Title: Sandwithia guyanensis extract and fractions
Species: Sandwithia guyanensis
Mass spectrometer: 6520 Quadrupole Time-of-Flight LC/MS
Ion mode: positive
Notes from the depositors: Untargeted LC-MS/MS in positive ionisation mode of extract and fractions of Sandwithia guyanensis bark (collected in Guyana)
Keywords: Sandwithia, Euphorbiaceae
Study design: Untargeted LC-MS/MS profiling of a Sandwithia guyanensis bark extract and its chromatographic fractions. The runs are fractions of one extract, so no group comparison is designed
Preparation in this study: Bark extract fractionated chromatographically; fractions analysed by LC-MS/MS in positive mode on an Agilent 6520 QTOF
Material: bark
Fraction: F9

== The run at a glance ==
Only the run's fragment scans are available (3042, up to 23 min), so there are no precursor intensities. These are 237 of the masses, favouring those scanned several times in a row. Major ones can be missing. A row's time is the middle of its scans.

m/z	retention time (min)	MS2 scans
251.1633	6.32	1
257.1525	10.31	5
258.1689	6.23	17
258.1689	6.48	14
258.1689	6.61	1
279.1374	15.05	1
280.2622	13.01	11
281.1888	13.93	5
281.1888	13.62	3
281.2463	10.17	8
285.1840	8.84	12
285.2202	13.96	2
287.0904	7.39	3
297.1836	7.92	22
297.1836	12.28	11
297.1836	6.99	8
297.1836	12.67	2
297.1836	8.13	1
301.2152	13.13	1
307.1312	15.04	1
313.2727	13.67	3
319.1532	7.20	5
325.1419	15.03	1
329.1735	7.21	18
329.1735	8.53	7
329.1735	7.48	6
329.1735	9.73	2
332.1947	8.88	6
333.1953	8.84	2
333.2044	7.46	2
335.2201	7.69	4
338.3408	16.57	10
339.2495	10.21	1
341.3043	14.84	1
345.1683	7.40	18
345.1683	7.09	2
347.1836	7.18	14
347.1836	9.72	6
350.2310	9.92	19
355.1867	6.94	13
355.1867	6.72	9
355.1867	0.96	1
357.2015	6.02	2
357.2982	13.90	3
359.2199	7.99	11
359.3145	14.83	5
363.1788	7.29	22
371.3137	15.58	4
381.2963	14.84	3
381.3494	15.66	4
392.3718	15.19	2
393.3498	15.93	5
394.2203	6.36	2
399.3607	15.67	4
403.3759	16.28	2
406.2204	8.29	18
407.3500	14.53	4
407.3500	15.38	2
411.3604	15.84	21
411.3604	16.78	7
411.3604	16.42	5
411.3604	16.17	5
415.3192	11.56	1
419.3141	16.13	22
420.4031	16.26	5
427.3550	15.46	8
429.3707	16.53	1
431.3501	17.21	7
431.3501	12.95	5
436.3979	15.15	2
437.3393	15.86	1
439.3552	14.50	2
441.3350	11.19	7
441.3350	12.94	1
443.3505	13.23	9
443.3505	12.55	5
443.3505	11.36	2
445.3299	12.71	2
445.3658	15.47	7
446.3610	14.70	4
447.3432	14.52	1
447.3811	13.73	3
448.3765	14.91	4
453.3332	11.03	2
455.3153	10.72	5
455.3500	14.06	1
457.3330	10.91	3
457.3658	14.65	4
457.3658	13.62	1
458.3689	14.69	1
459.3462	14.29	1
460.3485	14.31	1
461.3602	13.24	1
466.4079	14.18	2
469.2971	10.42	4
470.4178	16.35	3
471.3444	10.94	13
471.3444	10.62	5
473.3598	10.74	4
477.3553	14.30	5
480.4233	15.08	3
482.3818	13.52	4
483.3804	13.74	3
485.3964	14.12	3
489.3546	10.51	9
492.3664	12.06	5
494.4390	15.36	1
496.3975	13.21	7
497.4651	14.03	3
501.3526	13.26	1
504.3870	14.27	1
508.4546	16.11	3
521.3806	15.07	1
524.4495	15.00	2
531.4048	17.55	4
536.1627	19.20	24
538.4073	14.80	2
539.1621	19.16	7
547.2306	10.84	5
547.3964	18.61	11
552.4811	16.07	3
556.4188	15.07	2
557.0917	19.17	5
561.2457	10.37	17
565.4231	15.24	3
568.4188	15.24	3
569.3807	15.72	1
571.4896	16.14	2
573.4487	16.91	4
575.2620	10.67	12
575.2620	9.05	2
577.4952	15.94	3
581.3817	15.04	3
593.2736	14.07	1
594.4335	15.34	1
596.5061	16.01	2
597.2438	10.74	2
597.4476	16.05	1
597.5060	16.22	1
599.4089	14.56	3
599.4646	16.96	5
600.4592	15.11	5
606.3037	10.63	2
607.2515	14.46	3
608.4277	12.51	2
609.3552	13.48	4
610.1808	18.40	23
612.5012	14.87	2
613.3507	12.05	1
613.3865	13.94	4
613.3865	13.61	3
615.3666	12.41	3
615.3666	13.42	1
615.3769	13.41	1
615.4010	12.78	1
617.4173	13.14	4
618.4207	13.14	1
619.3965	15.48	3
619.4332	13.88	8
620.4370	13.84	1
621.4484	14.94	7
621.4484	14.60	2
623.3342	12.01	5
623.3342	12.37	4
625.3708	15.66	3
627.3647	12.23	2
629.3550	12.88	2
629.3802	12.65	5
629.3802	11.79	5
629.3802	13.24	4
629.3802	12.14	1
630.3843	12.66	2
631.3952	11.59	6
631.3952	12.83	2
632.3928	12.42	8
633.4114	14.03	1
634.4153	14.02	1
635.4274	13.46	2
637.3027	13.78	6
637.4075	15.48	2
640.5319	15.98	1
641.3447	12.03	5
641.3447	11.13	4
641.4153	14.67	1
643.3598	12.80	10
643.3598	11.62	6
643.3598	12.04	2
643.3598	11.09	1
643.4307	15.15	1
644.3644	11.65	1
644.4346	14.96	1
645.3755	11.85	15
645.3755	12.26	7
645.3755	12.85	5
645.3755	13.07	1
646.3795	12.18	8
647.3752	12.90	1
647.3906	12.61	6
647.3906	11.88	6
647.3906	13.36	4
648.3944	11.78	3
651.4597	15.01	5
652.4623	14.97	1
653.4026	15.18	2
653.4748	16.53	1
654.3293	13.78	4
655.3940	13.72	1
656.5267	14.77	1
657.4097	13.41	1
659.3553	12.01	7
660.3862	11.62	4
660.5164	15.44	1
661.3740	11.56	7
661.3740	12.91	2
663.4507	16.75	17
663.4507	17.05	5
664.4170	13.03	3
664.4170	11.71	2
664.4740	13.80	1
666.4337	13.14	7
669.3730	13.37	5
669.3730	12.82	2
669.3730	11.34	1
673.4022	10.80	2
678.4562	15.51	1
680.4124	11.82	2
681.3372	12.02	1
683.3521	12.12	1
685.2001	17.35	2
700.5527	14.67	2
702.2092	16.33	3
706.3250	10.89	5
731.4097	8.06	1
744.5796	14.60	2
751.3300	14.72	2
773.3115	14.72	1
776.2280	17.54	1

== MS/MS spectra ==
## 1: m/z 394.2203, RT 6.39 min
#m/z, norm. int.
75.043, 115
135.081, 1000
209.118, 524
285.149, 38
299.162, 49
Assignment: [M+NH4]+ of C21H28O6: Bisphenol A bis(2,3-dihydroxypropyl) ether, CC(C)(c1ccc(OCC(O)CO)cc1)c1ccc(OCC(O)CO)cc1. Class: Benzene and substituted derivatives.
Chance of each structure for C21H28O6 [M+NH4]+:
  Bisphenol A bis(2,3-dihydroxypropyl) ether, CC(C)(c1ccc(OCC(O)CO)cc1)c1ccc(OCC(O)CO)cc1, p=0.90
  none of these, p=0.10
Assigned peaks:
  m/z 209.118 C12H17O3+ (*C(C)(C)c1ccc(OCC(O)CO)cc1)
  m/z 135.081 C9H11O+
  m/z 75.043 C3H7O2+

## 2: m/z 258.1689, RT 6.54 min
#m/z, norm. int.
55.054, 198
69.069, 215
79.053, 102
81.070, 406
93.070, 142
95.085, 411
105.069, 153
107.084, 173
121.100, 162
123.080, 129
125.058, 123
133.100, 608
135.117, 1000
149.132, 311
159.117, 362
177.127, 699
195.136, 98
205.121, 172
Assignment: C13H24NO4+; most likely C13H20O4 as [M+NH4]+. No structure assigned.
Assigned peaks:
  m/z 205.121 C13H17O2+ (2 H2O + NH3 lost)
  m/z 177.127 C12H17O+
  m/z 159.117 C12H15+
  m/z 149.132 C11H17+
  m/z 135.117 C10H15+
  m/z 123.080 C8H11O+
  m/z 121.100 C9H13+
  m/z 105.069 C8H9+
  m/z 95.085 C7H11+
  m/z 93.070 C7H9+
  m/z 81.070 C6H9+
  m/z 69.069 C5H9+
  m/z 55.054 C4H7+

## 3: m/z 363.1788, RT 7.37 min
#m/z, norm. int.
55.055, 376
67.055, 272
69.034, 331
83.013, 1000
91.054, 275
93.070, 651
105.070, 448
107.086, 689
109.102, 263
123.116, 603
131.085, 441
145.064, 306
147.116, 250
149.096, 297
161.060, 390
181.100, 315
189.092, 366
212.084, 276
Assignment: C20H27O6+; most likely C20H26O6 as [M+H]+. No structure assigned.
Chance of each structure for C20H26O6 [M+H]+:
  Enmein, C=C1C(=O)C23CC1CCC2C12COC(O)C1C(C)(C)C(O)CC2OC3=O, p=0.12
  none of these, p=0.88
Assigned peaks:
  m/z 212.084 C14H12O2+•
  m/z 161.060 C10H9O2+
  m/z 149.096 C10H13O+
  m/z 147.116 C11H15+
  m/z 145.064 C10H9O+
  m/z 131.085 C10H11+
  m/z 123.116 C9H15+
  m/z 109.102 C8H13+
  m/z 107.086 C8H11+
  m/z 105.070 C8H9+
  m/z 93.070 C7H9+
  m/z 91.054 C7H7+
  m/z 83.013 C4H3O2+
  m/z 69.034 C4H5O+
  m/z 55.055 C4H7+

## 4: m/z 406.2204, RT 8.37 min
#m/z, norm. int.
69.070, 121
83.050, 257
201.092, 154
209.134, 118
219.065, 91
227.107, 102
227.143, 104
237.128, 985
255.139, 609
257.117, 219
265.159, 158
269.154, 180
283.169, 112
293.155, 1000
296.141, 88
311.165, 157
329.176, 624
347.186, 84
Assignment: C22H32NO6+; most likely C22H28O6 as [M+NH4]+. No structure assigned.
Assigned peaks:
  m/z 347.186 C20H27O5+ (C2H5NO lost)
  m/z 329.176 C20H25O4+ (C2H7NO2 lost)
  m/z 311.165 C20H23O3+
  m/z 293.155 C20H21O2+
  m/z 283.169 C19H23O2+
  m/z 269.154 C18H21O2+
  m/z 265.159 C19H21O+
  m/z 257.117 C16H17O3+
  m/z 255.139 C17H19O2+
  m/z 227.143 C16H19O+
  m/z 227.107 C15H15O2+
  m/z 219.065 C12H11O4+
  m/z 209.134 C16H17+
  m/z 201.092 C13H13O2+
  m/z 83.050 C5H7O+
  m/z 69.070 C5H9+

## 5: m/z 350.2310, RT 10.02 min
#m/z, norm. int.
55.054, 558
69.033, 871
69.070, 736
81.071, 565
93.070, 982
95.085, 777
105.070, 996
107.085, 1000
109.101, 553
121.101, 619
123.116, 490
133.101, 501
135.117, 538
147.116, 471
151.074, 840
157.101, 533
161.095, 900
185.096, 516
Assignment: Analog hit: 9-hydroxy-1,4a-dimethyl-7-propan-2-yl-2,3,4,9,10,10a-hexahydrophenanthrene-1-carboxylic acid | CC(C)c1ccc2c(c1)C(O)CC1C(C)(C(=O)O)CCCC21C | [M+NH4]+ | delta +15.9949 | +O. Ion C20H32NO4+, neutral C20H28O4. The formula is firmer than the structure.
Assigned peaks:
  m/z 185.096 C13H13O+
  m/z 161.095 C11H13O+
  m/z 157.101 C12H13+
  m/z 147.116 C11H15+
  m/z 135.117 C10H15+
  m/z 133.101 C10H13+
  m/z 123.116 C9H15+
  m/z 121.101 C9H13+
  m/z 109.101 C8H13+
  m/z 107.085 C8H11+
  m/z 105.070 C8H9+
  m/z 95.085 C7H11+
  m/z 93.070 C7H9+
  m/z 81.071 C6H9+
  m/z 69.070 C5H9+
  m/z 55.054 C4H7+

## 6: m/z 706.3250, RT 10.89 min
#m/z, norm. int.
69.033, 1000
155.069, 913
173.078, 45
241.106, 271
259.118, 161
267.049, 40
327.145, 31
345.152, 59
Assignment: Tentatively CC1CC(=O)OC(C)CC(=O)OC(C)CC(=O)OC(C)CC(=O)OC(C)CC(=O)OC(C)CC(=O)OC(C)CC(=O)OC(C)CC(=O)O1 (C32H48O16, [M+NH4]+).
Chance of each structure for C32H48O16 [M+NH4]+:
  CC1CC(=O)OC(C)CC(=O)OC(C)CC(=O)OC(C)CC(=O)OC(C)CC(=O)OC(C)CC(=O)OC(C)CC(=O)OC(C)CC(=O)O1, p=0.68
  none of these, p=0.32
Assigned peaks:
  m/z 259.118 C12H19O6+
  m/z 241.106 C12H17O5+
  m/z 155.069 C8H11O3+
  m/z 69.033 C4H5O+

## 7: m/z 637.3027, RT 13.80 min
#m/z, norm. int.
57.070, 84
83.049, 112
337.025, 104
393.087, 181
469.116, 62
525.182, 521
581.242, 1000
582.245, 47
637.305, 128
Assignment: Tentatively CC(C)(C)c1ccc(OP2(=O)OCC3(CO2)COP(=O)(Oc2ccc(C(C)(C)C)cc2C(C)(C)C)OC3)c(C(C)(C)C)c1 (C33H50O8P2, [M+H]+). Class: Organic phosphoric acids and derivatives.
Chance of each structure for C33H50O8P2 [M+H]+:
  CC(C)(C)c1ccc(OP2(=O)OCC3(CO2)COP(=O)(Oc2ccc(C(C)(C)C)cc2C(C)(C)C)OC3)c(C(C)(C)C)c1, p=0.64
  none of these, p=0.36
Assigned peaks:
  m/z 637.305 precursor
  m/z 581.242 C29H43O8P2+ (C4H8 lost)
  m/z 525.182 C25H35O8P2+
  m/z 393.087 C15H23O8P2+
  m/z 83.049 C5H7O+
  m/z 57.070 C4H9+

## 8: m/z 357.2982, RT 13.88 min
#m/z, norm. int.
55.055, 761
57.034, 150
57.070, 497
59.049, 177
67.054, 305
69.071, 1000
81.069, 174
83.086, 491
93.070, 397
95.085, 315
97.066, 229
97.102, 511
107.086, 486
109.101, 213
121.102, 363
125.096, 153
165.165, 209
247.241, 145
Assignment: Lipid MG 18:1 (C21H40O4, [M+H]+); chains and positions are not fixed.
Assigned peaks:
  m/z 247.241 C18H31+
  m/z 165.165 C12H21+
  m/z 125.096 C8H13O+
  m/z 121.102 C9H13+
  m/z 109.101 C8H13+
  m/z 107.086 C8H11+
  m/z 95.085 C7H11+
  m/z 93.070 C7H9+
  m/z 83.086 C6H11+
  m/z 81.069 C6H9+
  m/z 69.071 C5H9+
  m/z 67.054 C5H7+
  m/z 59.049 C3H7O+
  m/z 57.070 C4H9+
  m/z 57.034 C3H5O+
  m/z 55.055 C4H7+

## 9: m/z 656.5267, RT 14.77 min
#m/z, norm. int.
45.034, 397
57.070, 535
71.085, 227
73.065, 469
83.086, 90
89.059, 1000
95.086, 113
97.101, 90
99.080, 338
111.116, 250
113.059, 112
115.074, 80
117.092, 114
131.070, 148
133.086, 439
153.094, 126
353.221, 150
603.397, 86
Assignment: [M+NH4]+ of C34H70O10; a weak lead is CCCCCCCCCCCCCCCCOCCOCCOCCOCCOCCOCCOCCOCCOCCO or something close to it.
Chance of each structure for C34H70O10 [M+NH4]+:
  CCCCCCCCCCCCCCCCOCCOCCOCCOCCOCCOCCOCCOCCOCCO, p=0.38
  CCCCCCCCOCCOCCOCCOCCOCCOCCOCCOCCOCCOCCCCCCCC, p=0.03
  none of these, p=0.59
Assigned peaks:
  m/z 131.070 C6H11O3+
  m/z 117.092 C6H13O2+
  m/z 113.059 C6H9O2+
  m/z 111.116 C8H15+
  m/z 99.080 C6H11O+
  m/z 97.101 C7H13+
  m/z 95.086 C7H11+
  m/z 83.086 C6H11+
  m/z 73.065 C4H9O+
  m/z 57.070 C4H9+
  m/z 45.034 C2H5O+

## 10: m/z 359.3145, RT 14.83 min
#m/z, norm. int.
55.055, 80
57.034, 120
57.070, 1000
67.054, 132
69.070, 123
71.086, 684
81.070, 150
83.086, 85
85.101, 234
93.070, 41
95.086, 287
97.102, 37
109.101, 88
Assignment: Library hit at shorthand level: MG 18:0 | C21H42O4 | [M+H]+.
Assigned peaks:
  m/z 109.101 C8H13+
  m/z 95.086 C7H11+
  m/z 93.070 C7H9+
  m/z 85.101 C6H13+
  m/z 83.086 C6H11+
  m/z 81.070 C6H9+
  m/z 71.086 C5H11+
  m/z 69.070 C5H9+
  m/z 67.054 C5H7+
  m/z 57.070 C4H9+
  m/z 57.034 C3H5O+
  m/z 55.055 C4H7+

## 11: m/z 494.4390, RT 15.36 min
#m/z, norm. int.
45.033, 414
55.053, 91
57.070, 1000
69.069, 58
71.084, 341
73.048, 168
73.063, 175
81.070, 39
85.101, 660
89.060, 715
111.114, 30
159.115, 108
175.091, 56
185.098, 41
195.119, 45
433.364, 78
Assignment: [M+NH4]+ of C27H56O6; a weak lead is CCCCCCCCCCCCCCCCCOCCOCCOCCOCCOCCO or something close to it. Class: Organooxygen compounds.
Chance of each structure for C27H56O6 [M+NH4]+:
  CCCCCCCCCCCCCCCCCOCCOCCOCCOCCOCCO, p=0.08
  CCCCCCCCCCCCCCOCC(C)OCC(C)OCC(C)OCCOCCO, p=0.03
  none of these, p=0.89
Assigned peaks:
  m/z 85.101 C6H13+
  m/z 69.069 C5H9+
  m/z 57.070 C4H9+
  m/z 45.033 C2H5O+

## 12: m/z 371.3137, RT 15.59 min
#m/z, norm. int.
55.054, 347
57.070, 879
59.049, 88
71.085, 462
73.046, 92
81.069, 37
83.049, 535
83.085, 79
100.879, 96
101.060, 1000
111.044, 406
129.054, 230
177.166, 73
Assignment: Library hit: Di(2-ethylhexyl) adipate; C22H42O4; [M+H]+; CCCCC(CC)COC(=O)CCCCC(=O)OCC(CC)CCCC.
Assigned peaks:
  m/z 129.054 C6H9O3+
  m/z 111.044 C6H7O2+
  m/z 101.060 C5H9O2+
  m/z 83.049 C5H7O+
  m/z 71.085 C5H11+
  m/z 59.049 C3H7O+
  m/z 57.070 C4H9+ (*CCCC)
  m/z 55.054 C4H7+

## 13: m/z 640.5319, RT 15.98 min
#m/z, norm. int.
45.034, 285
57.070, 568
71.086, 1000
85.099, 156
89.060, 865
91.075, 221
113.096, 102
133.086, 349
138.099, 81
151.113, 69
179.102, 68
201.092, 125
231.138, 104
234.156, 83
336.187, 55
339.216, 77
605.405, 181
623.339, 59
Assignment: [M+NH4]+ of C34H70O9; a weak lead is CCCCCCCCCCCCCCCCCCOCCOCCOCCOCCOCCOCCOCCOCCO or something close to it.
Assigned peaks:
  m/z 339.216 C19H31O5+
  m/z 231.138 C15H19O2+
  m/z 201.092 C13H13O2+
  m/z 113.096 C7H13O+
  m/z 91.075 C4H11O2+
  m/z 71.086 C5H11+
  m/z 57.070 C4H9+
  m/z 45.034 C2H5O+

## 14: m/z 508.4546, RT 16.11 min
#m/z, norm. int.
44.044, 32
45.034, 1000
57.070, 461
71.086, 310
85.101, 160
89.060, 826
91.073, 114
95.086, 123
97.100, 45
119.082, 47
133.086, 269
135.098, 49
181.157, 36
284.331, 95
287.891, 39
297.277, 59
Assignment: [M+NH4]+ of C28H58O6; a weak lead is 2-[2-[2-[2-(2-octadecoxyethoxy)ethoxy]ethoxy]ethoxy]ethanol, CCCCCCCCCCCCCCCCCCOCCOCCOCCOCCOCCO or something close to it.
Assigned peaks:
  m/z 284.331 C19H42N+
  m/z 95.086 C7H11+
  m/z 85.101 C6H13+
  m/z 71.086 C5H11+
  m/z 57.070 C4H9+
  m/z 45.034 C2H5O+

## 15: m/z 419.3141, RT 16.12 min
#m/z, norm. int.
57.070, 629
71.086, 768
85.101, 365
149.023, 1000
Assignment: [M+H]+, C26H42O4, CC(C)CCCCCCOC(=O)c1ccccc1C(=O)OCCCCCCC(C)C, Diisononyl phthalate [level 2] The spectrum does not separate it from Maxacalcitol (C=C1C(=CC=C2CCCC3(C)C2CCC3C(C)OCCC(C)(C)O)CC(O)CC1O). Class: Benzenoids / Benzene and substituted derivatives.
Assigned peaks:
  m/z 149.023 C8H5O3+
  m/z 85.101 C6H13+
  m/z 71.086 C5H11+
  m/z 57.070 C4H9+

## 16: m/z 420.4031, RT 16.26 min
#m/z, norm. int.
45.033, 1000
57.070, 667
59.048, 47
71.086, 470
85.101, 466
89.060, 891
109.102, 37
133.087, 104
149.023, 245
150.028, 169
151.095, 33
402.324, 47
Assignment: [M+NH4]+ of C24H50O4; a weak lead is 2-[2-(2-octadecoxyethoxy)ethoxy]ethanol, CCCCCCCCCCCCCCCCCCOCCOCCOCCO or something close to it. Class: Organooxygen compounds.
Assigned peaks:
  m/z 85.101 C6H13+
  m/z 71.086 C5H11+
  m/z 57.070 C4H9+
  m/z 45.033 C2H5O+

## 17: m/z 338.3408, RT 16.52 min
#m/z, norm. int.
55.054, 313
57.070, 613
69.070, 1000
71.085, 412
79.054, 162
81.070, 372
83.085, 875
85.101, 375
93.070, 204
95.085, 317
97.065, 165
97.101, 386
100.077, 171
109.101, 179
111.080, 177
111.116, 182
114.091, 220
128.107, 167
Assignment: [M+H]+ of FA 22:1 amide, C22H43NO; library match, given at the level the spectrum supports. Compound class: fatty acid amide.
Assigned peaks:
  m/z 128.107 C7H14NO+
  m/z 114.091 C6H12NO+
  m/z 111.080 C7H11O+
  m/z 109.101 C8H13+
  m/z 100.077 C5H10NO+
  m/z 97.101 C7H13+
  m/z 97.065 C6H9O+
  m/z 95.085 C7H11+
  m/z 93.070 C7H9+
  m/z 85.101 C6H13+
  m/z 83.085 C6H11+
  m/z 81.070 C6H9+
  m/z 71.085 C5H11+
  m/z 69.070 C5H9+
  m/z 57.070 C4H9+
  m/z 55.054 C4H7+

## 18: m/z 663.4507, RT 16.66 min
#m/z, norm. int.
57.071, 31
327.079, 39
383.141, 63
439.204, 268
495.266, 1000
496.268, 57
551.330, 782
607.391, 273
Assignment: Level 2: Tris(2,4-di-tert-butylphenyl)phosphate | C42H63O4P | [M+H]+ | CC(C)(C)c1ccc(OP(=O)(Oc2ccc(C(C)(C)C)cc2C(C)(C)C)Oc2ccc(C(C)(C)C)cc2C(C)(C)C)c(C(C)(C)C)c1. Compound class: Organic acids and derivatives / Organic phosphoric acids and derivatives.
Assigned peaks:
  m/z 607.391 C38H56O4P+ (C4H8 lost)
  m/z 551.330 C34H48O4P+
  m/z 495.266 C30H40O4P+
  m/z 439.204 C26H32O4P+
  m/z 383.141 C22H24O4P+

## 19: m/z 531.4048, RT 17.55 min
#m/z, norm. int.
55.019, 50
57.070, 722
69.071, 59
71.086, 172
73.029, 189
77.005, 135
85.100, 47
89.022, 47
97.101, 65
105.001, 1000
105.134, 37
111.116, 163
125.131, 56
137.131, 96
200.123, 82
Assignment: Likely CCCCCCCCCCCCOC(=O)CCSCCC(=O)OCCCCCCC(O)CCCCC or a close isomer (C30H58O5S, [M+H]+). Class: Carboxylic acids and derivatives.
Assigned peaks:
  m/z 105.001 C3H5O2S+
  m/z 97.101 C7H13+
  m/z 77.005 C2H5OS+
  m/z 73.029 C3H5O2+
  m/z 71.086 C5H11+
  m/z 69.071 C5H9+
  m/z 57.070 C4H9+

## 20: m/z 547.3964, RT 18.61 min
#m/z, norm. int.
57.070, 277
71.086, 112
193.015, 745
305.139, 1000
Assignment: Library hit: Tris(2-ethylhexyl)trimellitate; C33H54O6; [M+H]+; CCCCC(CC)COC(=O)c1ccc(C(=O)OCC(CC)CCCC)c(C(=O)OCC(CC)CCCC)c1. Isomers are not excluded.
Assigned peaks:
  m/z 305.139 C17H21O5+
  m/z 71.086 C5H11+
  m/z 57.070 C4H9+

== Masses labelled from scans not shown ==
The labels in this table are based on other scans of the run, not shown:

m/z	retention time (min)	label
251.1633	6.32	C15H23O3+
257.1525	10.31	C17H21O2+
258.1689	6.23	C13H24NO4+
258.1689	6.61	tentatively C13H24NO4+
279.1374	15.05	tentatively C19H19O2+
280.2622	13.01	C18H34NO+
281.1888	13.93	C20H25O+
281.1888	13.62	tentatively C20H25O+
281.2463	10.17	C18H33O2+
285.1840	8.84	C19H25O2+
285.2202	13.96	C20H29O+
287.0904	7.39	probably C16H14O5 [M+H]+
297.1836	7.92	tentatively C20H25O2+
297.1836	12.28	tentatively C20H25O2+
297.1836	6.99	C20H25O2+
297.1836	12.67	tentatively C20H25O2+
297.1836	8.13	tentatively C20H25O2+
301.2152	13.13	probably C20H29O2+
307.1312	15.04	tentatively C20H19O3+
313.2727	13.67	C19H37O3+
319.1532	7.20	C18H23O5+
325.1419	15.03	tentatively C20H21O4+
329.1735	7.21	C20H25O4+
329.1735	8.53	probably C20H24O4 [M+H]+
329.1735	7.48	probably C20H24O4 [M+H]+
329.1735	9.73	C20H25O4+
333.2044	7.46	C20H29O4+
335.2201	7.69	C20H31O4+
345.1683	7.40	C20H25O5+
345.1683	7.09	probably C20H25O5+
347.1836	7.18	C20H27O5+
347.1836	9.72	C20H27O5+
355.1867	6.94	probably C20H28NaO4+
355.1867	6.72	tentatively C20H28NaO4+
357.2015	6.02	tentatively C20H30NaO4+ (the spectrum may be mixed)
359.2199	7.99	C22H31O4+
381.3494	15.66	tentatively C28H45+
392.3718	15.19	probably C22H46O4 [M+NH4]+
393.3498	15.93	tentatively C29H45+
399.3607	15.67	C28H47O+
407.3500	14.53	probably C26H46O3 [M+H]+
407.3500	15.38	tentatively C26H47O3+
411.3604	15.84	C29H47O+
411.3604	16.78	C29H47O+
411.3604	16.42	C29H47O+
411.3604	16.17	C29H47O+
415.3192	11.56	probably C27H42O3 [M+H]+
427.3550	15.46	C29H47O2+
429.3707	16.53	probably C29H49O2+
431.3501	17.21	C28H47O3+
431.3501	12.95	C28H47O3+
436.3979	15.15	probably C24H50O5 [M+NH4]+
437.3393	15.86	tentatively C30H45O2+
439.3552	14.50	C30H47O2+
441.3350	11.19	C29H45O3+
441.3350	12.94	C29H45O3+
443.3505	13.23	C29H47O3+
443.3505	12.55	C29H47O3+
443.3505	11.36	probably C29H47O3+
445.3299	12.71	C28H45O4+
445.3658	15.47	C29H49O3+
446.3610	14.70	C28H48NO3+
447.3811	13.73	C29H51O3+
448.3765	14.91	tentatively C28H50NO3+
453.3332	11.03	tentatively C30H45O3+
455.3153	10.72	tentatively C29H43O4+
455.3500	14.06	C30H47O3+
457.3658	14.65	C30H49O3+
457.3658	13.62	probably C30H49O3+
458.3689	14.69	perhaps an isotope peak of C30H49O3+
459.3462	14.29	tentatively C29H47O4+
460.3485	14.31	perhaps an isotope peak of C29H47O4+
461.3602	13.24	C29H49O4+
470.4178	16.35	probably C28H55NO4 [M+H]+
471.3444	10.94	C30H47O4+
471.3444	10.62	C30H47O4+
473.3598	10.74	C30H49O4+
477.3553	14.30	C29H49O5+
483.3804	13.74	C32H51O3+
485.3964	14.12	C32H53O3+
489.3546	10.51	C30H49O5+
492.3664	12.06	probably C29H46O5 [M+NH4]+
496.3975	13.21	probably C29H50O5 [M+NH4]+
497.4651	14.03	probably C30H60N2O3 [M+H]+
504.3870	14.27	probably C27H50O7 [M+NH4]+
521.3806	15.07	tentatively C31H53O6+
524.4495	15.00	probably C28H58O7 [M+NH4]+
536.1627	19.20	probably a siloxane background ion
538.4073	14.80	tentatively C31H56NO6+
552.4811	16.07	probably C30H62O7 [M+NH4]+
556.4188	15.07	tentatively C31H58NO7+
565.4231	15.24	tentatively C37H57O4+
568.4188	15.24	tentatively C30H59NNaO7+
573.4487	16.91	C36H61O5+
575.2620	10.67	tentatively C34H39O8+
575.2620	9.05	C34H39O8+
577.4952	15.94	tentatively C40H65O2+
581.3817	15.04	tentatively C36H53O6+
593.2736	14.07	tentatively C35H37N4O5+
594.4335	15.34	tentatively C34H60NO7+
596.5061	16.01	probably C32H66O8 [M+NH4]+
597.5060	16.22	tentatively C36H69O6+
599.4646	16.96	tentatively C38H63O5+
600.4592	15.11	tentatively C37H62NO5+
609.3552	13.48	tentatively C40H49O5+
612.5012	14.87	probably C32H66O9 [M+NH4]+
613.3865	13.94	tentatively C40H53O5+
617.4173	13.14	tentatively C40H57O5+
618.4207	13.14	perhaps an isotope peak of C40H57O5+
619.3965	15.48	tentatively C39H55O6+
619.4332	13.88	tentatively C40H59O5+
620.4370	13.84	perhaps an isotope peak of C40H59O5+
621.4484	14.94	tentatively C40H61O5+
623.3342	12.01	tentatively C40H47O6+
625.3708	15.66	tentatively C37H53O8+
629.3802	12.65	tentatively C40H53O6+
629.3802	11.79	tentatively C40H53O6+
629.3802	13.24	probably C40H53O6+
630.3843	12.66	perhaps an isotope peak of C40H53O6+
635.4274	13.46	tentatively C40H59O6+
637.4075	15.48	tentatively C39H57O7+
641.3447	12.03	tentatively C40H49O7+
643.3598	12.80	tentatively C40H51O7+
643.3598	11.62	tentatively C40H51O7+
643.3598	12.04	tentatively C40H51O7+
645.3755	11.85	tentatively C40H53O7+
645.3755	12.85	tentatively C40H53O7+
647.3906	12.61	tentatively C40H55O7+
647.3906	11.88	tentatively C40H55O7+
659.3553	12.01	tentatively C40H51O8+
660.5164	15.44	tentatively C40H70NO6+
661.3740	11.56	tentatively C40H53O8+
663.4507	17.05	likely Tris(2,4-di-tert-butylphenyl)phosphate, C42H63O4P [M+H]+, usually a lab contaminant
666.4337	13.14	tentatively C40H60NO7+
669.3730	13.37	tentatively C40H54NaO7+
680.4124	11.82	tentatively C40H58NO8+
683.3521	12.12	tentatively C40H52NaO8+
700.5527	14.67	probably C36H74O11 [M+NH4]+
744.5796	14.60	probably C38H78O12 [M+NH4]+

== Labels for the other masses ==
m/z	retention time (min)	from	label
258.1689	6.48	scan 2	probably C13H20O4 [M+NH4]+
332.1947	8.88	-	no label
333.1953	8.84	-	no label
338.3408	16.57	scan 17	putatively FA 22:1 amide, C22H43NO [M+H]+, usually a lab contaminant
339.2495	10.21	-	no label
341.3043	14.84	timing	probably [M+H-H2O]+ of the molecule that gives 359.3145 (putatively MG 18:0)
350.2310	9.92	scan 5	probably C20H28O4 [M+NH4]+
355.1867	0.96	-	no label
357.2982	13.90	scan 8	MG 18:1, C21H40O4 [M+H]+
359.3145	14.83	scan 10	putatively MG 18:0, C21H42O4 [M+H]+
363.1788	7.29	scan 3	probably C20H26O6 [M+H]+
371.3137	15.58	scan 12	putatively Di(2-ethylhexyl) adipate, C22H42O4 [M+H]+, usually a lab contaminant
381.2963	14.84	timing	probably [M+Na]+ of the molecule that gives 359.3145 (putatively MG 18:0)
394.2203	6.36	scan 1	Bisphenol A bis(2,3-dihydroxypropyl) ether, C21H28O6 [M+NH4]+, usually a lab contaminant
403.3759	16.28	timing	probably [M+H]+ of the molecule that gives 420.4031 (tentatively 2-[2-(2-octadecoxyethoxy)ethoxy]ethanol or an isomer), usually a lab contaminant
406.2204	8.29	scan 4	probably C22H28O6 [M+NH4]+
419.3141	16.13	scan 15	putatively Diisononyl phthalate or an isomer, C26H42O4 [M+H]+, usually a lab contaminant
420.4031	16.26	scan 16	tentatively 2-[2-(2-octadecoxyethoxy)ethoxy]ethanol or an isomer, C24H50O4 [M+NH4]+, usually a lab contaminant
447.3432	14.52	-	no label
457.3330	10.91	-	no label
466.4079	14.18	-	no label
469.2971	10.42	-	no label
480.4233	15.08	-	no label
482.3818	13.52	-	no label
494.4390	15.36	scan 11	tentatively CCCCCCCCCCCCCCCCCOCCOCCOCCOCCOCCO or an isomer, C27H56O6 [M+NH4]+, usually a lab contaminant
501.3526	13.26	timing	probably [M+Na]+ of the molecule that gives 496.3975 (C29H50O5)
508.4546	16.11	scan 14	tentatively 2-[2-[2-[2-(2-octadecoxyethoxy)ethoxy]ethoxy]ethoxy]ethanol or an isomer, C28H58O6 [M+NH4]+, usually a lab contaminant
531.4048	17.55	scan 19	likely CCCCCCCCCCCCOC(=O)CCSCCC(=O)OCCCCCCC(O)CCCCC or an isomer, C30H58O5S [M+H]+, usually a lab contaminant
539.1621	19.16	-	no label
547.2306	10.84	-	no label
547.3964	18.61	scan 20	putatively Tris(2-ethylhexyl)trimellitate or an isomer, C33H54O6 [M+H]+, usually a lab contaminant
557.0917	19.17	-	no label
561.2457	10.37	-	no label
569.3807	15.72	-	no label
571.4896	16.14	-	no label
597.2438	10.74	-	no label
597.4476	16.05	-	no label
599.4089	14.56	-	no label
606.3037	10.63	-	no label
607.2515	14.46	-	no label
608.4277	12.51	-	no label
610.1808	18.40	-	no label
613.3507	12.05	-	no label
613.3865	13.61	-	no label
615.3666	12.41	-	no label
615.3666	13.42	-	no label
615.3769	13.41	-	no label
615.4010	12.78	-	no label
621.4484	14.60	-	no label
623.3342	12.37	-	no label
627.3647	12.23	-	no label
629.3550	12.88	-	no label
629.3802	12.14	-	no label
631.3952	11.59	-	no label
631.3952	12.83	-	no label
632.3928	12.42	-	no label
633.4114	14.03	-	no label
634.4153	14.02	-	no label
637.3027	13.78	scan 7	tentatively CC(C)(C)c1ccc(OP2(=O)OCC3(CO2)COP(=O)(Oc2ccc(C(C)(C)C)cc2C(C)(C)C)OC3)c(C(C)(C)C)c1, C33H50O8P2 [M+H]+, usually a lab contaminant
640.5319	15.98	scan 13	tentatively CCCCCCCCCCCCCCCCCCOCCOCCOCCOCCOCCOCCOCCOCCO or an isomer, C34H70O9 [M+NH4]+, usually a lab contaminant
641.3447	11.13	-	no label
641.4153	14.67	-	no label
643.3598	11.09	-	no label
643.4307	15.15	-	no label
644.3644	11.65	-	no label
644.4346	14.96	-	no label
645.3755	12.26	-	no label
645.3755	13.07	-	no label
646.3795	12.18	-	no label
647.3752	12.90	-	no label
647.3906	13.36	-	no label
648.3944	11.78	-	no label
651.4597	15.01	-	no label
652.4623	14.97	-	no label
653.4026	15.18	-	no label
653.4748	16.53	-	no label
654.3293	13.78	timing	probably [M+NH4]+ of the molecule that gives 637.3027 (C33H50O8P2), usually a lab contaminant
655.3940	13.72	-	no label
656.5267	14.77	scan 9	tentatively CCCCCCCCCCCCCCCCOCCOCCOCCOCCOCCOCCOCCOCCOCCO or an isomer, C34H70O10 [M+NH4]+, usually a lab contaminant
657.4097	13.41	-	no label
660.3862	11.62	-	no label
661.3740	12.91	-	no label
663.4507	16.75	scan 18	putatively Tris(2,4-di-tert-butylphenyl)phosphate, C42H63O4P [M+H]+, usually a lab contaminant
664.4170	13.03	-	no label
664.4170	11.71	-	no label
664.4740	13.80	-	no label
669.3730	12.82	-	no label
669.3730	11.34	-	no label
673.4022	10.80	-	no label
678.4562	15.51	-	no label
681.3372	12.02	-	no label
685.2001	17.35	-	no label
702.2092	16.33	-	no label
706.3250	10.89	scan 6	tentatively CC1CC(=O)OC(C)CC(=O)OC(C)CC(=O)OC(C)CC(=O)OC(C)CC(=O)OC(C)CC(=O)OC(C)CC(=O)OC(C)CC(=O)O1, C32H48O16 [M+NH4]+, usually a lab contaminant
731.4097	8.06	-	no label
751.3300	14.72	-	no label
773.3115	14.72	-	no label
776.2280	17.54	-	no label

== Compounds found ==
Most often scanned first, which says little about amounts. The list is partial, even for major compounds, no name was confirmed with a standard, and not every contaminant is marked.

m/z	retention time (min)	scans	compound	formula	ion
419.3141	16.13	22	putatively Diisononyl phthalate or an isomer, usually a lab contaminant	C26H42O4	[M+H]+
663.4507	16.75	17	putatively Tris(2,4-di-tert-butylphenyl)phosphate, usually a lab contaminant	C42H63O4P	[M+H]+
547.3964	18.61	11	putatively Tris(2-ethylhexyl)trimellitate or an isomer, usually a lab contaminant	C33H54O6	[M+H]+
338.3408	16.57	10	putatively FA 22:1 amide, usually a lab contaminant	C22H43NO	[M+H]+
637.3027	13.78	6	tentatively CC(C)(C)c1ccc(OP2(=O)OCC3(CO2)COP(=O)(Oc2ccc(C(C)(C)C)cc2C(C)(C)C)OC3)c(C(C)(C)C)c1, usually a lab contaminant	C33H50O8P2	[M+H]+
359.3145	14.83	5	putatively MG 18:0	C21H42O4	[M+H]+
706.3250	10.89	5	tentatively CC1CC(=O)OC(C)CC(=O)OC(C)CC(=O)OC(C)CC(=O)OC(C)CC(=O)OC(C)CC(=O)OC(C)CC(=O)OC(C)CC(=O)O1, usually a lab contaminant	C32H48O16	[M+NH4]+
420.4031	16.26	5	tentatively 2-[2-(2-octadecoxyethoxy)ethoxy]ethanol or an isomer, usually a lab contaminant	C24H50O4	[M+NH4]+
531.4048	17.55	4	likely CCCCCCCCCCCCOC(=O)CCSCCC(=O)OCCCCCCC(O)CCCCC or an isomer, usually a lab contaminant	C30H58O5S	[M+H]+
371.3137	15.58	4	putatively Di(2-ethylhexyl) adipate, usually a lab contaminant	C22H42O4	[M+H]+
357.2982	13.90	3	MG 18:1	C21H40O4	[M+H]+
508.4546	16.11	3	tentatively 2-[2-[2-[2-(2-octadecoxyethoxy)ethoxy]ethoxy]ethoxy]ethanol or an isomer, usually a lab contaminant	C28H58O6	[M+NH4]+
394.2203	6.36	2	Bisphenol A bis(2,3-dihydroxypropyl) ether, usually a lab contaminant	C21H28O6	[M+NH4]+
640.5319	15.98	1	tentatively CCCCCCCCCCCCCCCCCCOCCOCCOCCOCCOCCOCCOCCOCCO or an isomer, usually a lab contaminant	C34H70O9	[M+NH4]+
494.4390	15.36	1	tentatively CCCCCCCCCCCCCCCCCOCCOCCOCCOCCOCCO or an isomer, usually a lab contaminant	C27H56O6	[M+NH4]+
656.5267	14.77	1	tentatively CCCCCCCCCCCCCCCCOCCOCCOCCOCCOCCOCCOCCOCCOCCO or an isomer, usually a lab contaminant	C34H70O10	[M+NH4]+